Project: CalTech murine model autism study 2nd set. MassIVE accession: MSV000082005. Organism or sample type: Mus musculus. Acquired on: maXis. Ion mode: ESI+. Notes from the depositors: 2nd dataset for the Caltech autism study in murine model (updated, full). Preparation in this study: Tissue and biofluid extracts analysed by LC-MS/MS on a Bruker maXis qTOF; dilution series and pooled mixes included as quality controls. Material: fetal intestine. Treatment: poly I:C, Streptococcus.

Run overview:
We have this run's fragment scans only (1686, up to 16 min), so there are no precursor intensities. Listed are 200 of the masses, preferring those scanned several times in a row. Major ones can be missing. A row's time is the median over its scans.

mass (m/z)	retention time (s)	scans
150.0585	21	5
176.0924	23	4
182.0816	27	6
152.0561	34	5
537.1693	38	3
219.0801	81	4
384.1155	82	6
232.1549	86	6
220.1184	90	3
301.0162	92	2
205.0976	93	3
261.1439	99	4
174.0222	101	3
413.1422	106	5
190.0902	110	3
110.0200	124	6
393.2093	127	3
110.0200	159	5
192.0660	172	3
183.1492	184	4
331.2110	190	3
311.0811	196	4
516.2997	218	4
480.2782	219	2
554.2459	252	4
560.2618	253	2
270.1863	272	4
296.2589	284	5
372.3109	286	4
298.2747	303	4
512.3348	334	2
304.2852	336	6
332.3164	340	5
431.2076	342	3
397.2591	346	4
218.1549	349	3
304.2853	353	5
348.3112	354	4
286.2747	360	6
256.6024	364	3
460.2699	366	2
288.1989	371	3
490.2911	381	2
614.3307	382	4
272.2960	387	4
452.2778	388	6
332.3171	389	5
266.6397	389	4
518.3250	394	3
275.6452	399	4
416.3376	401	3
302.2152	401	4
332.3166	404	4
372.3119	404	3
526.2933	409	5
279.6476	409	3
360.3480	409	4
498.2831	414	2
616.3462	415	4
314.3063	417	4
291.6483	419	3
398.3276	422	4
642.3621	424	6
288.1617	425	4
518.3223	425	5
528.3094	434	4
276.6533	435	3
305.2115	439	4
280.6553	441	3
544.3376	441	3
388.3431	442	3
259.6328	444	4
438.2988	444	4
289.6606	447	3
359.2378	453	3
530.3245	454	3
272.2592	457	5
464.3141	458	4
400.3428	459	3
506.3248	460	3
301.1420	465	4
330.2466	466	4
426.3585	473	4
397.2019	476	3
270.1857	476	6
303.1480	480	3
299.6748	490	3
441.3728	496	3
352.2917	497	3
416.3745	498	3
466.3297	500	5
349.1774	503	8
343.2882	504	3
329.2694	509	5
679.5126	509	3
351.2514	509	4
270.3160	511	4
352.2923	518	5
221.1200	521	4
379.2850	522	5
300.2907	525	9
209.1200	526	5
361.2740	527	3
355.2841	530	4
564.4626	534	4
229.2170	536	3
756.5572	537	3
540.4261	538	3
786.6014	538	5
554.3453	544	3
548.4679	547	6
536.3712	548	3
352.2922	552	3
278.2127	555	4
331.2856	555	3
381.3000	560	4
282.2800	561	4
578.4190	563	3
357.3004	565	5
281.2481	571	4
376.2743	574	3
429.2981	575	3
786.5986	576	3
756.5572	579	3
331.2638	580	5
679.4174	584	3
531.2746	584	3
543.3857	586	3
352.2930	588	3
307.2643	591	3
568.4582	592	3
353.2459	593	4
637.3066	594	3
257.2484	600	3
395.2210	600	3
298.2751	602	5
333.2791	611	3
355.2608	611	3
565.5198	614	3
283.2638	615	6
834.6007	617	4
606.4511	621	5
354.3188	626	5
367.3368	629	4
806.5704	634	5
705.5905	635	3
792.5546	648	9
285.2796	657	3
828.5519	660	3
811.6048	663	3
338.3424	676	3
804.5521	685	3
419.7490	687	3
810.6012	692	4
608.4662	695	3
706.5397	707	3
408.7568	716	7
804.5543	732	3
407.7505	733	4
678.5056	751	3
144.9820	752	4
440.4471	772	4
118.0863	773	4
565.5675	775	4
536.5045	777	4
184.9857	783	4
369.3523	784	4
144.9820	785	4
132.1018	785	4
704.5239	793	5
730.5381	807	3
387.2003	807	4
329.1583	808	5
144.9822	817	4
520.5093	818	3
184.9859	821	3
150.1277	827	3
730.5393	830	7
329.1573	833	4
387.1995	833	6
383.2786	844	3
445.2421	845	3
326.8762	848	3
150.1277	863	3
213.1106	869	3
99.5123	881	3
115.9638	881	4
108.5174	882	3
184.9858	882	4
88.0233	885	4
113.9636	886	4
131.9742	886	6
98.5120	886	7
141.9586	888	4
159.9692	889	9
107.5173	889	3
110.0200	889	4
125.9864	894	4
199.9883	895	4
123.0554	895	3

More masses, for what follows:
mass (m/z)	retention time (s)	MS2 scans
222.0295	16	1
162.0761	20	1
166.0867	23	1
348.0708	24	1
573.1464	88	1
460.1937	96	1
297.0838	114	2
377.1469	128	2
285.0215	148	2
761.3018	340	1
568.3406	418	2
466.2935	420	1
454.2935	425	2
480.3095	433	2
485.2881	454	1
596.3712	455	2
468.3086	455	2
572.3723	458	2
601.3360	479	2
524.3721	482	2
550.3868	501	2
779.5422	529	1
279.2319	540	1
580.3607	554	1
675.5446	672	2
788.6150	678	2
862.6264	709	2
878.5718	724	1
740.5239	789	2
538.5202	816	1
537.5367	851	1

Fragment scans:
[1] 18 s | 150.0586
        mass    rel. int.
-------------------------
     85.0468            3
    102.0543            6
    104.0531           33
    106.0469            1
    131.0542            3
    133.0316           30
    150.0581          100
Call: Assigned ions: 133.0316 C5H9O2S+, 104.0531 C4H10NS+. [M+H]+ of C5H11NO2S, probably Methionine, CSCCC(N)C(=O)O. Confidence 0.90. Likely class: Carboxylic acids and derivatives.
Possible structures for C5H11NO2S [M+H]+ (probability):
Methionine, CSCCC(N)C(=O)O, p=90%
none of these, p=10%

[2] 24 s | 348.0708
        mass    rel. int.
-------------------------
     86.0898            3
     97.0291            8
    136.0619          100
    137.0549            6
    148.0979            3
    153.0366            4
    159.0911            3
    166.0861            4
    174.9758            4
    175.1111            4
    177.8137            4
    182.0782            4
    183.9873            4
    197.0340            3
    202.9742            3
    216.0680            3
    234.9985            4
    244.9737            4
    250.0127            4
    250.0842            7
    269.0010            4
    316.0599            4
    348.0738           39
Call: Fragment formulas: 137.0549 C3H9N2O4+, 136.0619 C5H6N5+, 97.0291 C5H5O2+. [M+H]+ of C10H14N5O7P; a weak lead is adenosine 5'-monophosphate, Nc1ncnc2c1ncn2C1OC(COP(=O)(O)O)C(O)C1O or something close to it. Confidence 0.58.
Possible structures for C10H14N5O7P [M+H]+ (probability):
adenosine 5'-monophosphate, Nc1ncnc2c1ncn2C1OC(COP(=O)(O)O)C(O)C1O, p=23%
2'-Deoxyguanosine 5'-monophosphate, Nc1nc(O)c2ncn(C3CC(O)C(COP(=O)(O)O)O3)c2n1, p=9%
2'-Adenylic acid, Nc1ncnc2c1ncn2C1OC(CO)C(O)C1OP(=O)(O)O, p=5%
Alpha-adenosine monophosphate, Nc1ncnc2ncn(C3OC(COP(=O)(O)O)C(O)C3O)c12, p=4%
none of these, p=59%

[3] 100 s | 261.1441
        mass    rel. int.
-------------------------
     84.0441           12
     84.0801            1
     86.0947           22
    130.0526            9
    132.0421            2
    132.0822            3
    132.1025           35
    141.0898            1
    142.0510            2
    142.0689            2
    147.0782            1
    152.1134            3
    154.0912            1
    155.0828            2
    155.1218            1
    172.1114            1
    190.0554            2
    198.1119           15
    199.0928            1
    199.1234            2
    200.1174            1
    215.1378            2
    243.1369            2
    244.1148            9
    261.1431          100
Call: Likely gamma-Glutamylleucine, CC(C)CC(NC(=O)CCC(N)C(=O)O)C(=O)O or a close isomer (C11H20N2O5, [M+H]+). Confidence 0.83. Likely class: Carboxylic acids and derivatives. A better scan would help confirm this.
Possible structures for C11H20N2O5 [M+H]+ (probability):
gamma-Glutamylleucine, CC(C)CC(NC(=O)CCC(N)C(=O)O)C(=O)O, p=40%
gamma-Glu-Ile, CCC(C)C(NC(=O)CCC(N)C(=O)O)C(=O)O, p=17%
2-[[(4S)-4-amino-4-carboxybutanoyl]amino]hexanoic acid, CCCCC(NC(=O)CCC(N)C(=O)O)C(=O)O, p=4%
none of these, p=39%

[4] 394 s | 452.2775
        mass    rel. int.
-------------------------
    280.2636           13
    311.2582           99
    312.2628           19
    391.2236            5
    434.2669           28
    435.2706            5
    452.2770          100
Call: Assigned ions: 434.2669 C21H41NO6P+, 391.2236 C19H36O6P+, 311.2582 C19H35O3+, 280.2636 C18H34NO+. Level 3: LPE 16:1 | C21H42NO7P | [M+H]+.

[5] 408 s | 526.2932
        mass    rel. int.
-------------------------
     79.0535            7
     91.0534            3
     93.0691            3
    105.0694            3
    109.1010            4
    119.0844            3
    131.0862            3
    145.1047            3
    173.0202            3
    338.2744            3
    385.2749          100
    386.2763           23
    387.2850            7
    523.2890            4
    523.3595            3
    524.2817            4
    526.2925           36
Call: Fragment formulas: 385.2749 C25H37O3+, 79.0535 C6H7+. lysophosphatidylethanolamine; LPE 22:6; C27H44NO7P; [M+H]+.

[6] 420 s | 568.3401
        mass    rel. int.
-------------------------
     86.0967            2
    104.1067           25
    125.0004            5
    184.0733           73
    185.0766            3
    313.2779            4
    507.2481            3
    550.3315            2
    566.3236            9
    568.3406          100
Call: Fragments: 184.0733 C5H15NO4P+, 125.0004 C2H6O4P+, 104.1067 C5H14NO+. lysophosphatidylcholine; LPC 22:6; C30H50NO7P; [M+H]+. Double-bond position and branching are not determined.

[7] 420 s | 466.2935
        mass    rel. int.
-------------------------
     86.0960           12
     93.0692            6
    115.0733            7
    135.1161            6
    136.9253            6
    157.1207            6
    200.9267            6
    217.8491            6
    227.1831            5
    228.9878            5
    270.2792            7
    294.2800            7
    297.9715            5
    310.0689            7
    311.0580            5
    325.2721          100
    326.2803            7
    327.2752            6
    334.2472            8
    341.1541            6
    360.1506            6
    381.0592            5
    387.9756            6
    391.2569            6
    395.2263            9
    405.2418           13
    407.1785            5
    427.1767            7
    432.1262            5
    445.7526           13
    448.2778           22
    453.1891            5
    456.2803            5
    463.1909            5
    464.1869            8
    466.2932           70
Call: Assigned product ions: 294.2800 C19H36NO+, 270.2792 C17H36NO+. Lipid: LPE 17:1 (C22H44NO7P, [M+H]+).

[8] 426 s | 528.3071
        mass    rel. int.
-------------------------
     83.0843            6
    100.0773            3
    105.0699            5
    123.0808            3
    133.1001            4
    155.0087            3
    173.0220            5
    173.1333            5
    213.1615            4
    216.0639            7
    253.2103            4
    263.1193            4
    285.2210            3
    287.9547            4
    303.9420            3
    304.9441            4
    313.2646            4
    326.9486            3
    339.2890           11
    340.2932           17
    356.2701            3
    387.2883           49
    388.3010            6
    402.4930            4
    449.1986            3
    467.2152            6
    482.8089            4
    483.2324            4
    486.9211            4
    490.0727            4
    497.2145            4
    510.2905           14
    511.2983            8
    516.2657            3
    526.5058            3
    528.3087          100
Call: Fragment formulas: 387.2883 C25H39O3+, 339.2890 C21H39O3+, 216.0639 C5H15NO6P+, 173.1333 C13H17+. Level 3: LPE 22:5 | C27H46NO7P | [M+H]+.

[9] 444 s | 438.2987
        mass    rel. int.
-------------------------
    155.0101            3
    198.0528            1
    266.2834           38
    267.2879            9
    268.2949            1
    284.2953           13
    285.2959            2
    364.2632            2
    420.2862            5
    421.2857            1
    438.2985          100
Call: Assigned ions: 420.2862 C21H43NO5P+, 284.2953 C18H38NO+, 266.2834 C18H36N+. Tentative: LPE O-16:1 (C21H44NO6P, [M+H]+).

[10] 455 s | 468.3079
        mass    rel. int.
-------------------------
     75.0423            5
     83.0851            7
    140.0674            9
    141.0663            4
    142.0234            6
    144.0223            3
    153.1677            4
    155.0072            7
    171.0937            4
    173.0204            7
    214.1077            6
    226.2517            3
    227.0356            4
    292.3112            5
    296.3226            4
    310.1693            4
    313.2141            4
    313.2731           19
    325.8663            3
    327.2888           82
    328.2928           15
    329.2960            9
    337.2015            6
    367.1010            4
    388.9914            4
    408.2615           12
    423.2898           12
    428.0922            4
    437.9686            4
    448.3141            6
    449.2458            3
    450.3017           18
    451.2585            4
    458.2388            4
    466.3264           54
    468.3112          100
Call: Peaks explained: 327.2888 C20H39O3+, 313.2731 C19H37O3+, 173.0204 C3H10O6P+, 83.0851 C6H11+. Lipid: LPE 17:0 (C22H46NO7P, [M+H]+).

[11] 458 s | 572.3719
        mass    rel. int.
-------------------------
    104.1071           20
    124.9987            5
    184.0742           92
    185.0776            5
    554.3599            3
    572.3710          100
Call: Peaks explained: 184.0742 C5H15NO4P+, 104.1071 C5H14NO+. Lipid: LPC 22:4 (C30H54NO7P, [M+H]+).

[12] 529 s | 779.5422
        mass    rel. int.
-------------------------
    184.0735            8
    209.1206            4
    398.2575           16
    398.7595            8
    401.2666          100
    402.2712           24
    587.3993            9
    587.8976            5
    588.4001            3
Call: A weak lead: MG 20:4, C23H38O4, [2M+Na]+. This ion alone may not settle the call. Confidence 0.71.

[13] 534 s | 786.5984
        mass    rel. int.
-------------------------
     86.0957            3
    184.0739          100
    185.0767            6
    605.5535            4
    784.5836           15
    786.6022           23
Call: Fragments are those of a phosphatidylcholine. Mass fits PC 36:2, C44H84NO8P, as [M+H]+.

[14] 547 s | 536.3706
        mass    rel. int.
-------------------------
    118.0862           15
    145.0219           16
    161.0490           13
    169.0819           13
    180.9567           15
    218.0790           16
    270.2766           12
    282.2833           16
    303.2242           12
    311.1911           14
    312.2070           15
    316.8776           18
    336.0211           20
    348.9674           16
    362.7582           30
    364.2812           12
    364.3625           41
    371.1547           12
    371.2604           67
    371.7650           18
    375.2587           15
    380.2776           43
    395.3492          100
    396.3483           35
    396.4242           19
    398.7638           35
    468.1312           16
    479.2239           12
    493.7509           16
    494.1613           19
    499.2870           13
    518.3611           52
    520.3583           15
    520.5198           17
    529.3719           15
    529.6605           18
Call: Fragments: 518.3611 C27H53NO6P+, 396.3483 C24H46NO3+, 218.0790 C5H17NO6P+. LPE 22:1, C27H54NO7P, [M+H]+; lysophosphatidylethanolamine by its class-specific fragments.

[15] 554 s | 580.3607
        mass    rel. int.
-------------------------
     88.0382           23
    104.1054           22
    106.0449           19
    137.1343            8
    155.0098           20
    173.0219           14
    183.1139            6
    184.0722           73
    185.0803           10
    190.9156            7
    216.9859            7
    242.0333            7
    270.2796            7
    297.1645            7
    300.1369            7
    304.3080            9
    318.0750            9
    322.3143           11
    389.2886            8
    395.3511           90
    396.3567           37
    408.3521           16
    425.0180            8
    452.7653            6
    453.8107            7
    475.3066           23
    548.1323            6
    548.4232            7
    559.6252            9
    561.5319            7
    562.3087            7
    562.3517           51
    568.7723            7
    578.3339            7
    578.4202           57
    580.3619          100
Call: Fragment formulas: 562.3517 C28H53NO8P+, 475.3066 C28H43O6+, 395.3511 C25H47O3+, 155.0098 C3H8O5P+. Likely the lipid LPS 22:1 (C28H54NO9P, [M+H]+). Confidence 0.85.

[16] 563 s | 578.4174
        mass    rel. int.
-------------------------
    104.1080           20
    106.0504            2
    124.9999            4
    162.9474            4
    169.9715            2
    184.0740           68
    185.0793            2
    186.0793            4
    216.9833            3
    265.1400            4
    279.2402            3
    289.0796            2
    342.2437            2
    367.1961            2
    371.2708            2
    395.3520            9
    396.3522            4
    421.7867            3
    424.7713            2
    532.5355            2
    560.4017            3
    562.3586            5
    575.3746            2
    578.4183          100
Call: Assigned product ions: 395.3520 C25H47O3+, 184.0740 C5H15NO4P+, 124.9999 C2H6O4P+. LPC 22:1, C30H60NO7P, [M+H]+; lysophosphatidylcholine by its class-specific fragments.

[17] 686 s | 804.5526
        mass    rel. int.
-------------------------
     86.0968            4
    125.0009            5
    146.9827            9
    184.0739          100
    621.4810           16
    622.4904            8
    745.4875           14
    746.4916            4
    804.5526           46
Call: Assigned product ions: 184.0739 C5H15NO4P+, 86.0968 C5H12N+. [M+H]+ of PC 38:7, C46H78NO8P. Confidence 0.94.

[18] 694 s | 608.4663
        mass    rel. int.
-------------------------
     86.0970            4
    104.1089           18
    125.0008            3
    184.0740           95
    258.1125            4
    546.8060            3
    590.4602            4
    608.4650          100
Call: Peaks explained: 184.0740 C5H15NO4P+, 86.0970 C5H12N+. [M+H]+ of LPC 24:0, C32H66NO7P. Confidence 0.95.

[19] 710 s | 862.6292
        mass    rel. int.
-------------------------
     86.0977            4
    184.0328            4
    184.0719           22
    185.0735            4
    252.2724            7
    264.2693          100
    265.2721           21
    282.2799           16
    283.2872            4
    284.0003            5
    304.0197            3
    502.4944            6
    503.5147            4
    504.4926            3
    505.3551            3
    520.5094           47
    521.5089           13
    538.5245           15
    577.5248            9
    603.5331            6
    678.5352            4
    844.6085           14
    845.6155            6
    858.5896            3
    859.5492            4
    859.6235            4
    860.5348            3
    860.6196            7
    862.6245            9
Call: A weak lead: Hex2Cer 34:1;O2, C46H87NO13, [M+H]+. A better scan would help confirm this. Confidence 0.58.

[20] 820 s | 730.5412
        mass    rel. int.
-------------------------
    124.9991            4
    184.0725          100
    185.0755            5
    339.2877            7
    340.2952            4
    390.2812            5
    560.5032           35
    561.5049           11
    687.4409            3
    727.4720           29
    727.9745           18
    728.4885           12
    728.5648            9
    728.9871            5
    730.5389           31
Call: Peaks explained: 560.5032 C36H66NO3+, 184.0725 C5H15NO4P+. Level 3: PC 32:2 | C40H76NO8P | [M+H]+.

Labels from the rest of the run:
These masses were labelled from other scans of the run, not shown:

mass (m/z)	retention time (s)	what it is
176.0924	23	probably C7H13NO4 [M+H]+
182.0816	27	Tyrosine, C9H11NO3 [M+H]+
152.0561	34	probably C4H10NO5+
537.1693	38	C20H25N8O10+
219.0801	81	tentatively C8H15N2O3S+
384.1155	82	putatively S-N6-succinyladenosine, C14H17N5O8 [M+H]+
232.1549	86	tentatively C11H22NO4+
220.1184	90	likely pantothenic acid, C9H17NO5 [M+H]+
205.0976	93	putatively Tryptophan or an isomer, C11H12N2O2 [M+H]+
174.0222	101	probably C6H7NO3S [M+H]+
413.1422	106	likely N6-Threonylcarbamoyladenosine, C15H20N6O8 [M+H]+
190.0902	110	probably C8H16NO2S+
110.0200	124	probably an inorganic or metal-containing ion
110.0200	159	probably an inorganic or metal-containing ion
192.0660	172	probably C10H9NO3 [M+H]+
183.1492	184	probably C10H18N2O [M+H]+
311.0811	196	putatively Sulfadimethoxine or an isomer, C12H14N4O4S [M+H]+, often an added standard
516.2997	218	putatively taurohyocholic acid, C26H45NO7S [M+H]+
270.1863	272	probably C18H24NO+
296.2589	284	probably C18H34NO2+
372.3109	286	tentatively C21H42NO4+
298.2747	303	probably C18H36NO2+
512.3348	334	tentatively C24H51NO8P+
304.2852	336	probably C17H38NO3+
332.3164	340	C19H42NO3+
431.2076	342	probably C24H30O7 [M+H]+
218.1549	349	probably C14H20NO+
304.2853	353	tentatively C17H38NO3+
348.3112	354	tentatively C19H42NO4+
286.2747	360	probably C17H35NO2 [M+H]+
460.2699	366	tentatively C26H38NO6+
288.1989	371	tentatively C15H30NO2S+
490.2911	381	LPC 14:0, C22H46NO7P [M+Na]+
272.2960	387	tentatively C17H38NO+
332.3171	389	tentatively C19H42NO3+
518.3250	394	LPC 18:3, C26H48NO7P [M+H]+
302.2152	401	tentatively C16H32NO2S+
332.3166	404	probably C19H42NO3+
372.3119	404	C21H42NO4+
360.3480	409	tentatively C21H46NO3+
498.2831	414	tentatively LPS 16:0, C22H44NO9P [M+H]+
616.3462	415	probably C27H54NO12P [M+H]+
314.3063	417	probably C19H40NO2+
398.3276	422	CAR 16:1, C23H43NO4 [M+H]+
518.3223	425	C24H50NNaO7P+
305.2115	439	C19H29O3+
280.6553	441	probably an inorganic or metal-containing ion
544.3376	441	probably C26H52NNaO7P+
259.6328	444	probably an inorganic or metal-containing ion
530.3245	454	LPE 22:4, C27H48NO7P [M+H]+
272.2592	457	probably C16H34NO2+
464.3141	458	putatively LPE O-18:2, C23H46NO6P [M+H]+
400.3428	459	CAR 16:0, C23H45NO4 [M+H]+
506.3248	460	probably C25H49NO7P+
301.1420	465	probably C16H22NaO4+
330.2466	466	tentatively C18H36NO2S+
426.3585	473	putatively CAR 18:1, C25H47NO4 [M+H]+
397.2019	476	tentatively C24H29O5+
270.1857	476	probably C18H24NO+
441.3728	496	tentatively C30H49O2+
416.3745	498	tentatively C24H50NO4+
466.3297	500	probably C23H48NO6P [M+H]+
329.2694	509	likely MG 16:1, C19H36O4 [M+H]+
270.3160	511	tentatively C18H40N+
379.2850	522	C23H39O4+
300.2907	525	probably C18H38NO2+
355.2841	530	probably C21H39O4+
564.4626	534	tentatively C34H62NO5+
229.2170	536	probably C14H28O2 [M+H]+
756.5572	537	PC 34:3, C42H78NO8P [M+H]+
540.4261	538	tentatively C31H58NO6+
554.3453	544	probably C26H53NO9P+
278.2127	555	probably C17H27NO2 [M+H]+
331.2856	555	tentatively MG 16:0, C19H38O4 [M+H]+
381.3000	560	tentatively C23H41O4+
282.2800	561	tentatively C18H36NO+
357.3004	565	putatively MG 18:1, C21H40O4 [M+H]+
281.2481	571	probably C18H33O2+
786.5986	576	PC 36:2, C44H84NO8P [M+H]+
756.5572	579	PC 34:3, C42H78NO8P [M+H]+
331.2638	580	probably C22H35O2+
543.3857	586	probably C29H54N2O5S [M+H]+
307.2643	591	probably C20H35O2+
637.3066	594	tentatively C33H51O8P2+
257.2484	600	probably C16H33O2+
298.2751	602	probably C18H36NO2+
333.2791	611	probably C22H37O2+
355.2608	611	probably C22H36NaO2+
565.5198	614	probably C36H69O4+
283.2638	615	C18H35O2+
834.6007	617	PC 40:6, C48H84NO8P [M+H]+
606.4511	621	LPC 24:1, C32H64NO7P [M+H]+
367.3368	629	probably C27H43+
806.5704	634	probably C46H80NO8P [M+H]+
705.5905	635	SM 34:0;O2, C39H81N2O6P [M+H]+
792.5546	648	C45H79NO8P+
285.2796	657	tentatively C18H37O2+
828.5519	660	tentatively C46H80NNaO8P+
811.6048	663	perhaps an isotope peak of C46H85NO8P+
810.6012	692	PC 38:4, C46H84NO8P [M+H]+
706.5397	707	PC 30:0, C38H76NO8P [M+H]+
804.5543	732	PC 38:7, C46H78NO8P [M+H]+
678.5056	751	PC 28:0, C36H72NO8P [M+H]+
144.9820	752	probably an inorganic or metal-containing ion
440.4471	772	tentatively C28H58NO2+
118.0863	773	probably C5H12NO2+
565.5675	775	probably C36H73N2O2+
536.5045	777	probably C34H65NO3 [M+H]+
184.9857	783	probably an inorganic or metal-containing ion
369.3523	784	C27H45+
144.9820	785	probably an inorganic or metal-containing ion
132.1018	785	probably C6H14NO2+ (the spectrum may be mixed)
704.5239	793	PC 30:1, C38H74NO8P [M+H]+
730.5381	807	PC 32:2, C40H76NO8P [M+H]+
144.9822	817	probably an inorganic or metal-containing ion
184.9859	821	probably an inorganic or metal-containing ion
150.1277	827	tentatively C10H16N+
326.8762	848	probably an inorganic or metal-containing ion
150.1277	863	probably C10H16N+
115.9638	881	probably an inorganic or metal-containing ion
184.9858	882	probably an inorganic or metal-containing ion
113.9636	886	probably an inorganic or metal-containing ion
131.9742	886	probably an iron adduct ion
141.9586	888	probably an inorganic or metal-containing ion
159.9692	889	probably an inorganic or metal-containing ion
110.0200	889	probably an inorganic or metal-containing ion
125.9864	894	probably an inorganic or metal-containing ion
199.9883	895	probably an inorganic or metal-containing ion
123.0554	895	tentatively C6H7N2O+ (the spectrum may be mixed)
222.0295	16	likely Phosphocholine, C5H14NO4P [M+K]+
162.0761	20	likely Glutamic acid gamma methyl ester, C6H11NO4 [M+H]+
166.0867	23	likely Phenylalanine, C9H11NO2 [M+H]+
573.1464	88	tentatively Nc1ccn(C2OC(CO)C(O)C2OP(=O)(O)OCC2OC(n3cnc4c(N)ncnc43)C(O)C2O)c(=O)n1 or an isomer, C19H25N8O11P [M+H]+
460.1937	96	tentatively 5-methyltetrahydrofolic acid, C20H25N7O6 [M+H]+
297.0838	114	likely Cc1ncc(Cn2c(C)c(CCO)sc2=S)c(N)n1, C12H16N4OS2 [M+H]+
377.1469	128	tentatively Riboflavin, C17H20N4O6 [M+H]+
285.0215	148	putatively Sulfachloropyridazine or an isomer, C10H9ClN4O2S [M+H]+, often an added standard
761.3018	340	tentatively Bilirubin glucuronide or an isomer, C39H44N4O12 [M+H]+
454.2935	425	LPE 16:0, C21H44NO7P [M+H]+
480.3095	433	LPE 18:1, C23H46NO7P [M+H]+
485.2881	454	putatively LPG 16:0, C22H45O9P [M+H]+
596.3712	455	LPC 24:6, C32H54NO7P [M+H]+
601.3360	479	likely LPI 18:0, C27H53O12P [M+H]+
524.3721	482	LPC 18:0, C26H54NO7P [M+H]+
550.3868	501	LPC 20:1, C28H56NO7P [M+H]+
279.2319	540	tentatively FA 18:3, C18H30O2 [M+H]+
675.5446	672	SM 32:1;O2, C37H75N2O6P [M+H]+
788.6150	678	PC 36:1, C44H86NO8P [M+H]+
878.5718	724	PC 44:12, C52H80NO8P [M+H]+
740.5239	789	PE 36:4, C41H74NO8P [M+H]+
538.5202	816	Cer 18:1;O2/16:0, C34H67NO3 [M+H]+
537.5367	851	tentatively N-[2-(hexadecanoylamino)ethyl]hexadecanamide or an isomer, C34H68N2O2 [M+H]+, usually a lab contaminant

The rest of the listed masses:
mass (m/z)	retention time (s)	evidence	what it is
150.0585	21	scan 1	likely Methionine, C5H11NO2S [M+H]+
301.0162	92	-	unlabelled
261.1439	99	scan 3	likely gamma-Glutamylleucine or an isomer, C11H20N2O5 [M+H]+
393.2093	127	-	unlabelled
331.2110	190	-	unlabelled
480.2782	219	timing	probably [M+H-2H2O]+ of the molecule that gives 516.2997 (putatively taurohyocholic acid)
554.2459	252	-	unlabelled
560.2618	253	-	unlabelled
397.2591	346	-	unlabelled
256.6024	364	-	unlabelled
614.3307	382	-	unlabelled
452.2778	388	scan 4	LPE 16:1, C21H42NO7P [M+H]+
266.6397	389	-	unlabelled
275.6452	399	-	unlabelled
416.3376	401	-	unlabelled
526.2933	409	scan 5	LPE 22:6, C27H44NO7P [M+H]+
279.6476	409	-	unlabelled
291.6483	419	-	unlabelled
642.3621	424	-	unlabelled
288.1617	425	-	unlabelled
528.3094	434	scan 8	LPE 22:5, C27H46NO7P [M+H]+
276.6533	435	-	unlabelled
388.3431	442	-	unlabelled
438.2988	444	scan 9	tentatively LPE O-16:1 or an isomer, C21H44NO6P [M+H]+
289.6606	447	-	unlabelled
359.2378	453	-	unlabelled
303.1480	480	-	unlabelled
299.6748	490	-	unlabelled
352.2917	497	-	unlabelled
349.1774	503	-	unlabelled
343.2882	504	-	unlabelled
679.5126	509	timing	probably [2M+Na]+ of the molecule that gives 329.2694 (likely MG 16:1)
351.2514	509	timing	probably [M+Na]+ of the molecule that gives 329.2694 (likely MG 16:1)
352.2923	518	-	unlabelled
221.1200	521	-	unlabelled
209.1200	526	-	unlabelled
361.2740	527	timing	probably [M+H-H2O]+ of the molecule that gives 779.5422 (tentatively MG 20:4)
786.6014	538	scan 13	PC 36:2, C44H84NO8P [M+H]+
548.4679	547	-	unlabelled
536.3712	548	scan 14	LPE 22:1, C27H54NO7P [M+H]+
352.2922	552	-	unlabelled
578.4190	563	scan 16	LPC 22:1, C30H60NO7P [M+H]+
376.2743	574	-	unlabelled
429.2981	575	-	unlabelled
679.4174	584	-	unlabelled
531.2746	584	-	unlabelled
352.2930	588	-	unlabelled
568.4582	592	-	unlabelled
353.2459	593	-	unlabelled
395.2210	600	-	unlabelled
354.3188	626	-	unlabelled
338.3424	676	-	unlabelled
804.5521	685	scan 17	PC 38:7, C46H78NO8P [M+H]+
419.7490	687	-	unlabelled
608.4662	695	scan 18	LPC 24:0, C32H66NO7P [M+H]+
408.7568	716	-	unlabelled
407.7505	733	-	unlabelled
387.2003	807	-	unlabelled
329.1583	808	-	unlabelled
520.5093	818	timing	probably [M+H-H2O]+ of the molecule that gives 538.5202 (Cer 18:1;O2/16:0)
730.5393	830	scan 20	PC 32:2, C40H76NO8P [M+H]+
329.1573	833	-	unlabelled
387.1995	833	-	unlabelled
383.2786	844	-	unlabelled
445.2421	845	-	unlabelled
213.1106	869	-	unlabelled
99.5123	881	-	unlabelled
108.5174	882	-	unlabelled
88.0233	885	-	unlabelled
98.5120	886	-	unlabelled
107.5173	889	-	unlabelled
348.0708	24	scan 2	tentatively adenosine 5'-monophosphate or an isomer, C10H14N5O7P [M+H]+
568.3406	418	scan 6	LPC 22:6, C30H50NO7P [M+H]+
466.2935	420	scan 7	LPE 17:1, C22H44NO7P [M+H]+
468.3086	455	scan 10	LPE 17:0, C22H46NO7P [M+H]+
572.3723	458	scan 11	LPC 22:4, C30H54NO7P [M+H]+
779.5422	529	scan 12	tentatively MG 20:4, C23H38O4 [2M+Na]+
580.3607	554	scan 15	likely LPS 22:1, C28H54NO9P [M+H]+
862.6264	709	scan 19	tentatively Hex2Cer 34:1;O2, C46H87NO13 [M+H]+

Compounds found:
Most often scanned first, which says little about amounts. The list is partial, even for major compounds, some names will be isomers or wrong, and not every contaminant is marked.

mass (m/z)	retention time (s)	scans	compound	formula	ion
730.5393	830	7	PC 32:2	C40H76NO8P	[M+H]+
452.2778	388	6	LPE 16:1	C21H42NO7P	[M+H]+
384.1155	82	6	putatively S-N6-succinyladenosine	C14H17N5O8	[M+H]+
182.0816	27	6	Tyrosine	C9H11NO3	[M+H]+
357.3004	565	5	putatively MG 18:1	C21H40O4	[M+H]+
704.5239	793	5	PC 30:1	C38H74NO8P	[M+H]+
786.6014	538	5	PC 36:2	C44H84NO8P	[M+H]+
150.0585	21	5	likely Methionine	C5H11NO2S	[M+H]+
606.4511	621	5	LPC 24:1	C32H64NO7P	[M+H]+
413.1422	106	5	likely N6-Threonylcarbamoyladenosine	C15H20N6O8	[M+H]+
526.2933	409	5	LPE 22:6	C27H44NO7P	[M+H]+
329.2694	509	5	likely MG 16:1	C19H36O4	[M+H]+
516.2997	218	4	putatively taurohyocholic acid	C26H45NO7S	[M+H]+
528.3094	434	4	LPE 22:5	C27H46NO7P	[M+H]+
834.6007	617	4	PC 40:6	C48H84NO8P	[M+H]+
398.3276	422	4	CAR 16:1	C23H43NO4	[M+H]+
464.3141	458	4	putatively LPE O-18:2	C23H46NO6P	[M+H]+
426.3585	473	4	putatively CAR 18:1	C25H47NO4	[M+H]+
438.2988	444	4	tentatively LPE O-16:1 or an isomer	C21H44NO6P	[M+H]+
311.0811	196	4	putatively Sulfadimethoxine or an isomer, often an added standard	C12H14N4O4S	[M+H]+
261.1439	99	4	likely gamma-Glutamylleucine or an isomer	C11H20N2O5	[M+H]+
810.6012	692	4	PC 38:4	C46H84NO8P	[M+H]+
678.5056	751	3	PC 28:0	C36H72NO8P	[M+H]+
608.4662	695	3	LPC 24:0	C32H66NO7P	[M+H]+
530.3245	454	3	LPE 22:4	C27H48NO7P	[M+H]+
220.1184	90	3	likely pantothenic acid	C9H17NO5	[M+H]+
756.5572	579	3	PC 34:3	C42H78NO8P	[M+H]+
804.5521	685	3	PC 38:7	C46H78NO8P	[M+H]+
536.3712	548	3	LPE 22:1	C27H54NO7P	[M+H]+
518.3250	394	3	LPC 18:3	C26H48NO7P	[M+H]+
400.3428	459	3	CAR 16:0	C23H45NO4	[M+H]+
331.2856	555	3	tentatively MG 16:0	C19H38O4	[M+H]+
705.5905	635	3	SM 34:0;O2	C39H81N2O6P	[M+H]+
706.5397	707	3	PC 30:0	C38H76NO8P	[M+H]+
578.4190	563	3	LPC 22:1	C30H60NO7P	[M+H]+
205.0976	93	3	putatively Tryptophan or an isomer	C11H12N2O2	[M+H]+
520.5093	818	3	Cer 18:1;O2/16:0	C34H67NO3	probably [M+H-H2O]+
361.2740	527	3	tentatively MG 20:4	C23H38O4	probably [M+H-H2O]+
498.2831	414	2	tentatively LPS 16:0	C22H44NO9P	[M+H]+
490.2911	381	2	LPC 14:0	C22H46NO7P	[M+Na]+
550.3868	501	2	LPC 20:1	C28H56NO7P	[M+H]+
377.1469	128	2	tentatively Riboflavin	C17H20N4O6	[M+H]+
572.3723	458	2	LPC 22:4	C30H54NO7P	[M+H]+
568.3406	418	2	LPC 22:6	C30H50NO7P	[M+H]+
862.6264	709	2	tentatively Hex2Cer 34:1;O2	C46H87NO13	[M+H]+
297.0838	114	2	likely Cc1ncc(Cn2c(C)c(CCO)sc2=S)c(N)n1	C12H16N4OS2	[M+H]+
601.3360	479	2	likely LPI 18:0	C27H53O12P	[M+H]+
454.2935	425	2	LPE 16:0	C21H44NO7P	[M+H]+
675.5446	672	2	SM 32:1;O2	C37H75N2O6P	[M+H]+
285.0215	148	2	putatively Sulfachloropyridazine or an isomer, often an added standard	C10H9ClN4O2S	[M+H]+
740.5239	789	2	PE 36:4	C41H74NO8P	[M+H]+
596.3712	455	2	LPC 24:6	C32H54NO7P	[M+H]+
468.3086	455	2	LPE 17:0	C22H46NO7P	[M+H]+
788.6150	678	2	PC 36:1	C44H86NO8P	[M+H]+
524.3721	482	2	LPC 18:0	C26H54NO7P	[M+H]+
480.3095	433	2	LPE 18:1	C23H46NO7P	[M+H]+
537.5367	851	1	tentatively N-[2-(hexadecanoylamino)ethyl]hexadecanamide or an isomer, usually a lab contaminant	C34H68N2O2	[M+H]+
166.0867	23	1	likely Phenylalanine	C9H11NO2	[M+H]+
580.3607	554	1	likely LPS 22:1	C28H54NO9P	[M+H]+
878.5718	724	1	PC 44:12	C52H80NO8P	[M+H]+
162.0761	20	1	likely Glutamic acid gamma methyl ester	C6H11NO4	[M+H]+
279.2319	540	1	tentatively FA 18:3	C18H30O2	[M+H]+
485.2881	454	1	putatively LPG 16:0	C22H45O9P	[M+H]+
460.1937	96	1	tentatively 5-methyltetrahydrofolic acid	C20H25N7O6	[M+H]+
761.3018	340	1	tentatively Bilirubin glucuronide or an isomer	C39H44N4O12	[M+H]+
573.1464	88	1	tentatively Nc1ccn(C2OC(CO)C(O)C2OP(=O)(O)OCC2OC(n3cnc4c(N)ncnc43)C(O)C2O)c(=O)n1 or an isomer	C19H25N8O11P	[M+H]+
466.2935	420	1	LPE 17:1	C22H44NO7P	[M+H]+
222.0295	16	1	likely Phosphocholine	C5H14NO4P	[M+K]+
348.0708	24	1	tentatively adenosine 5'-monophosphate or an isomer	C10H14N5O7P	[M+H]+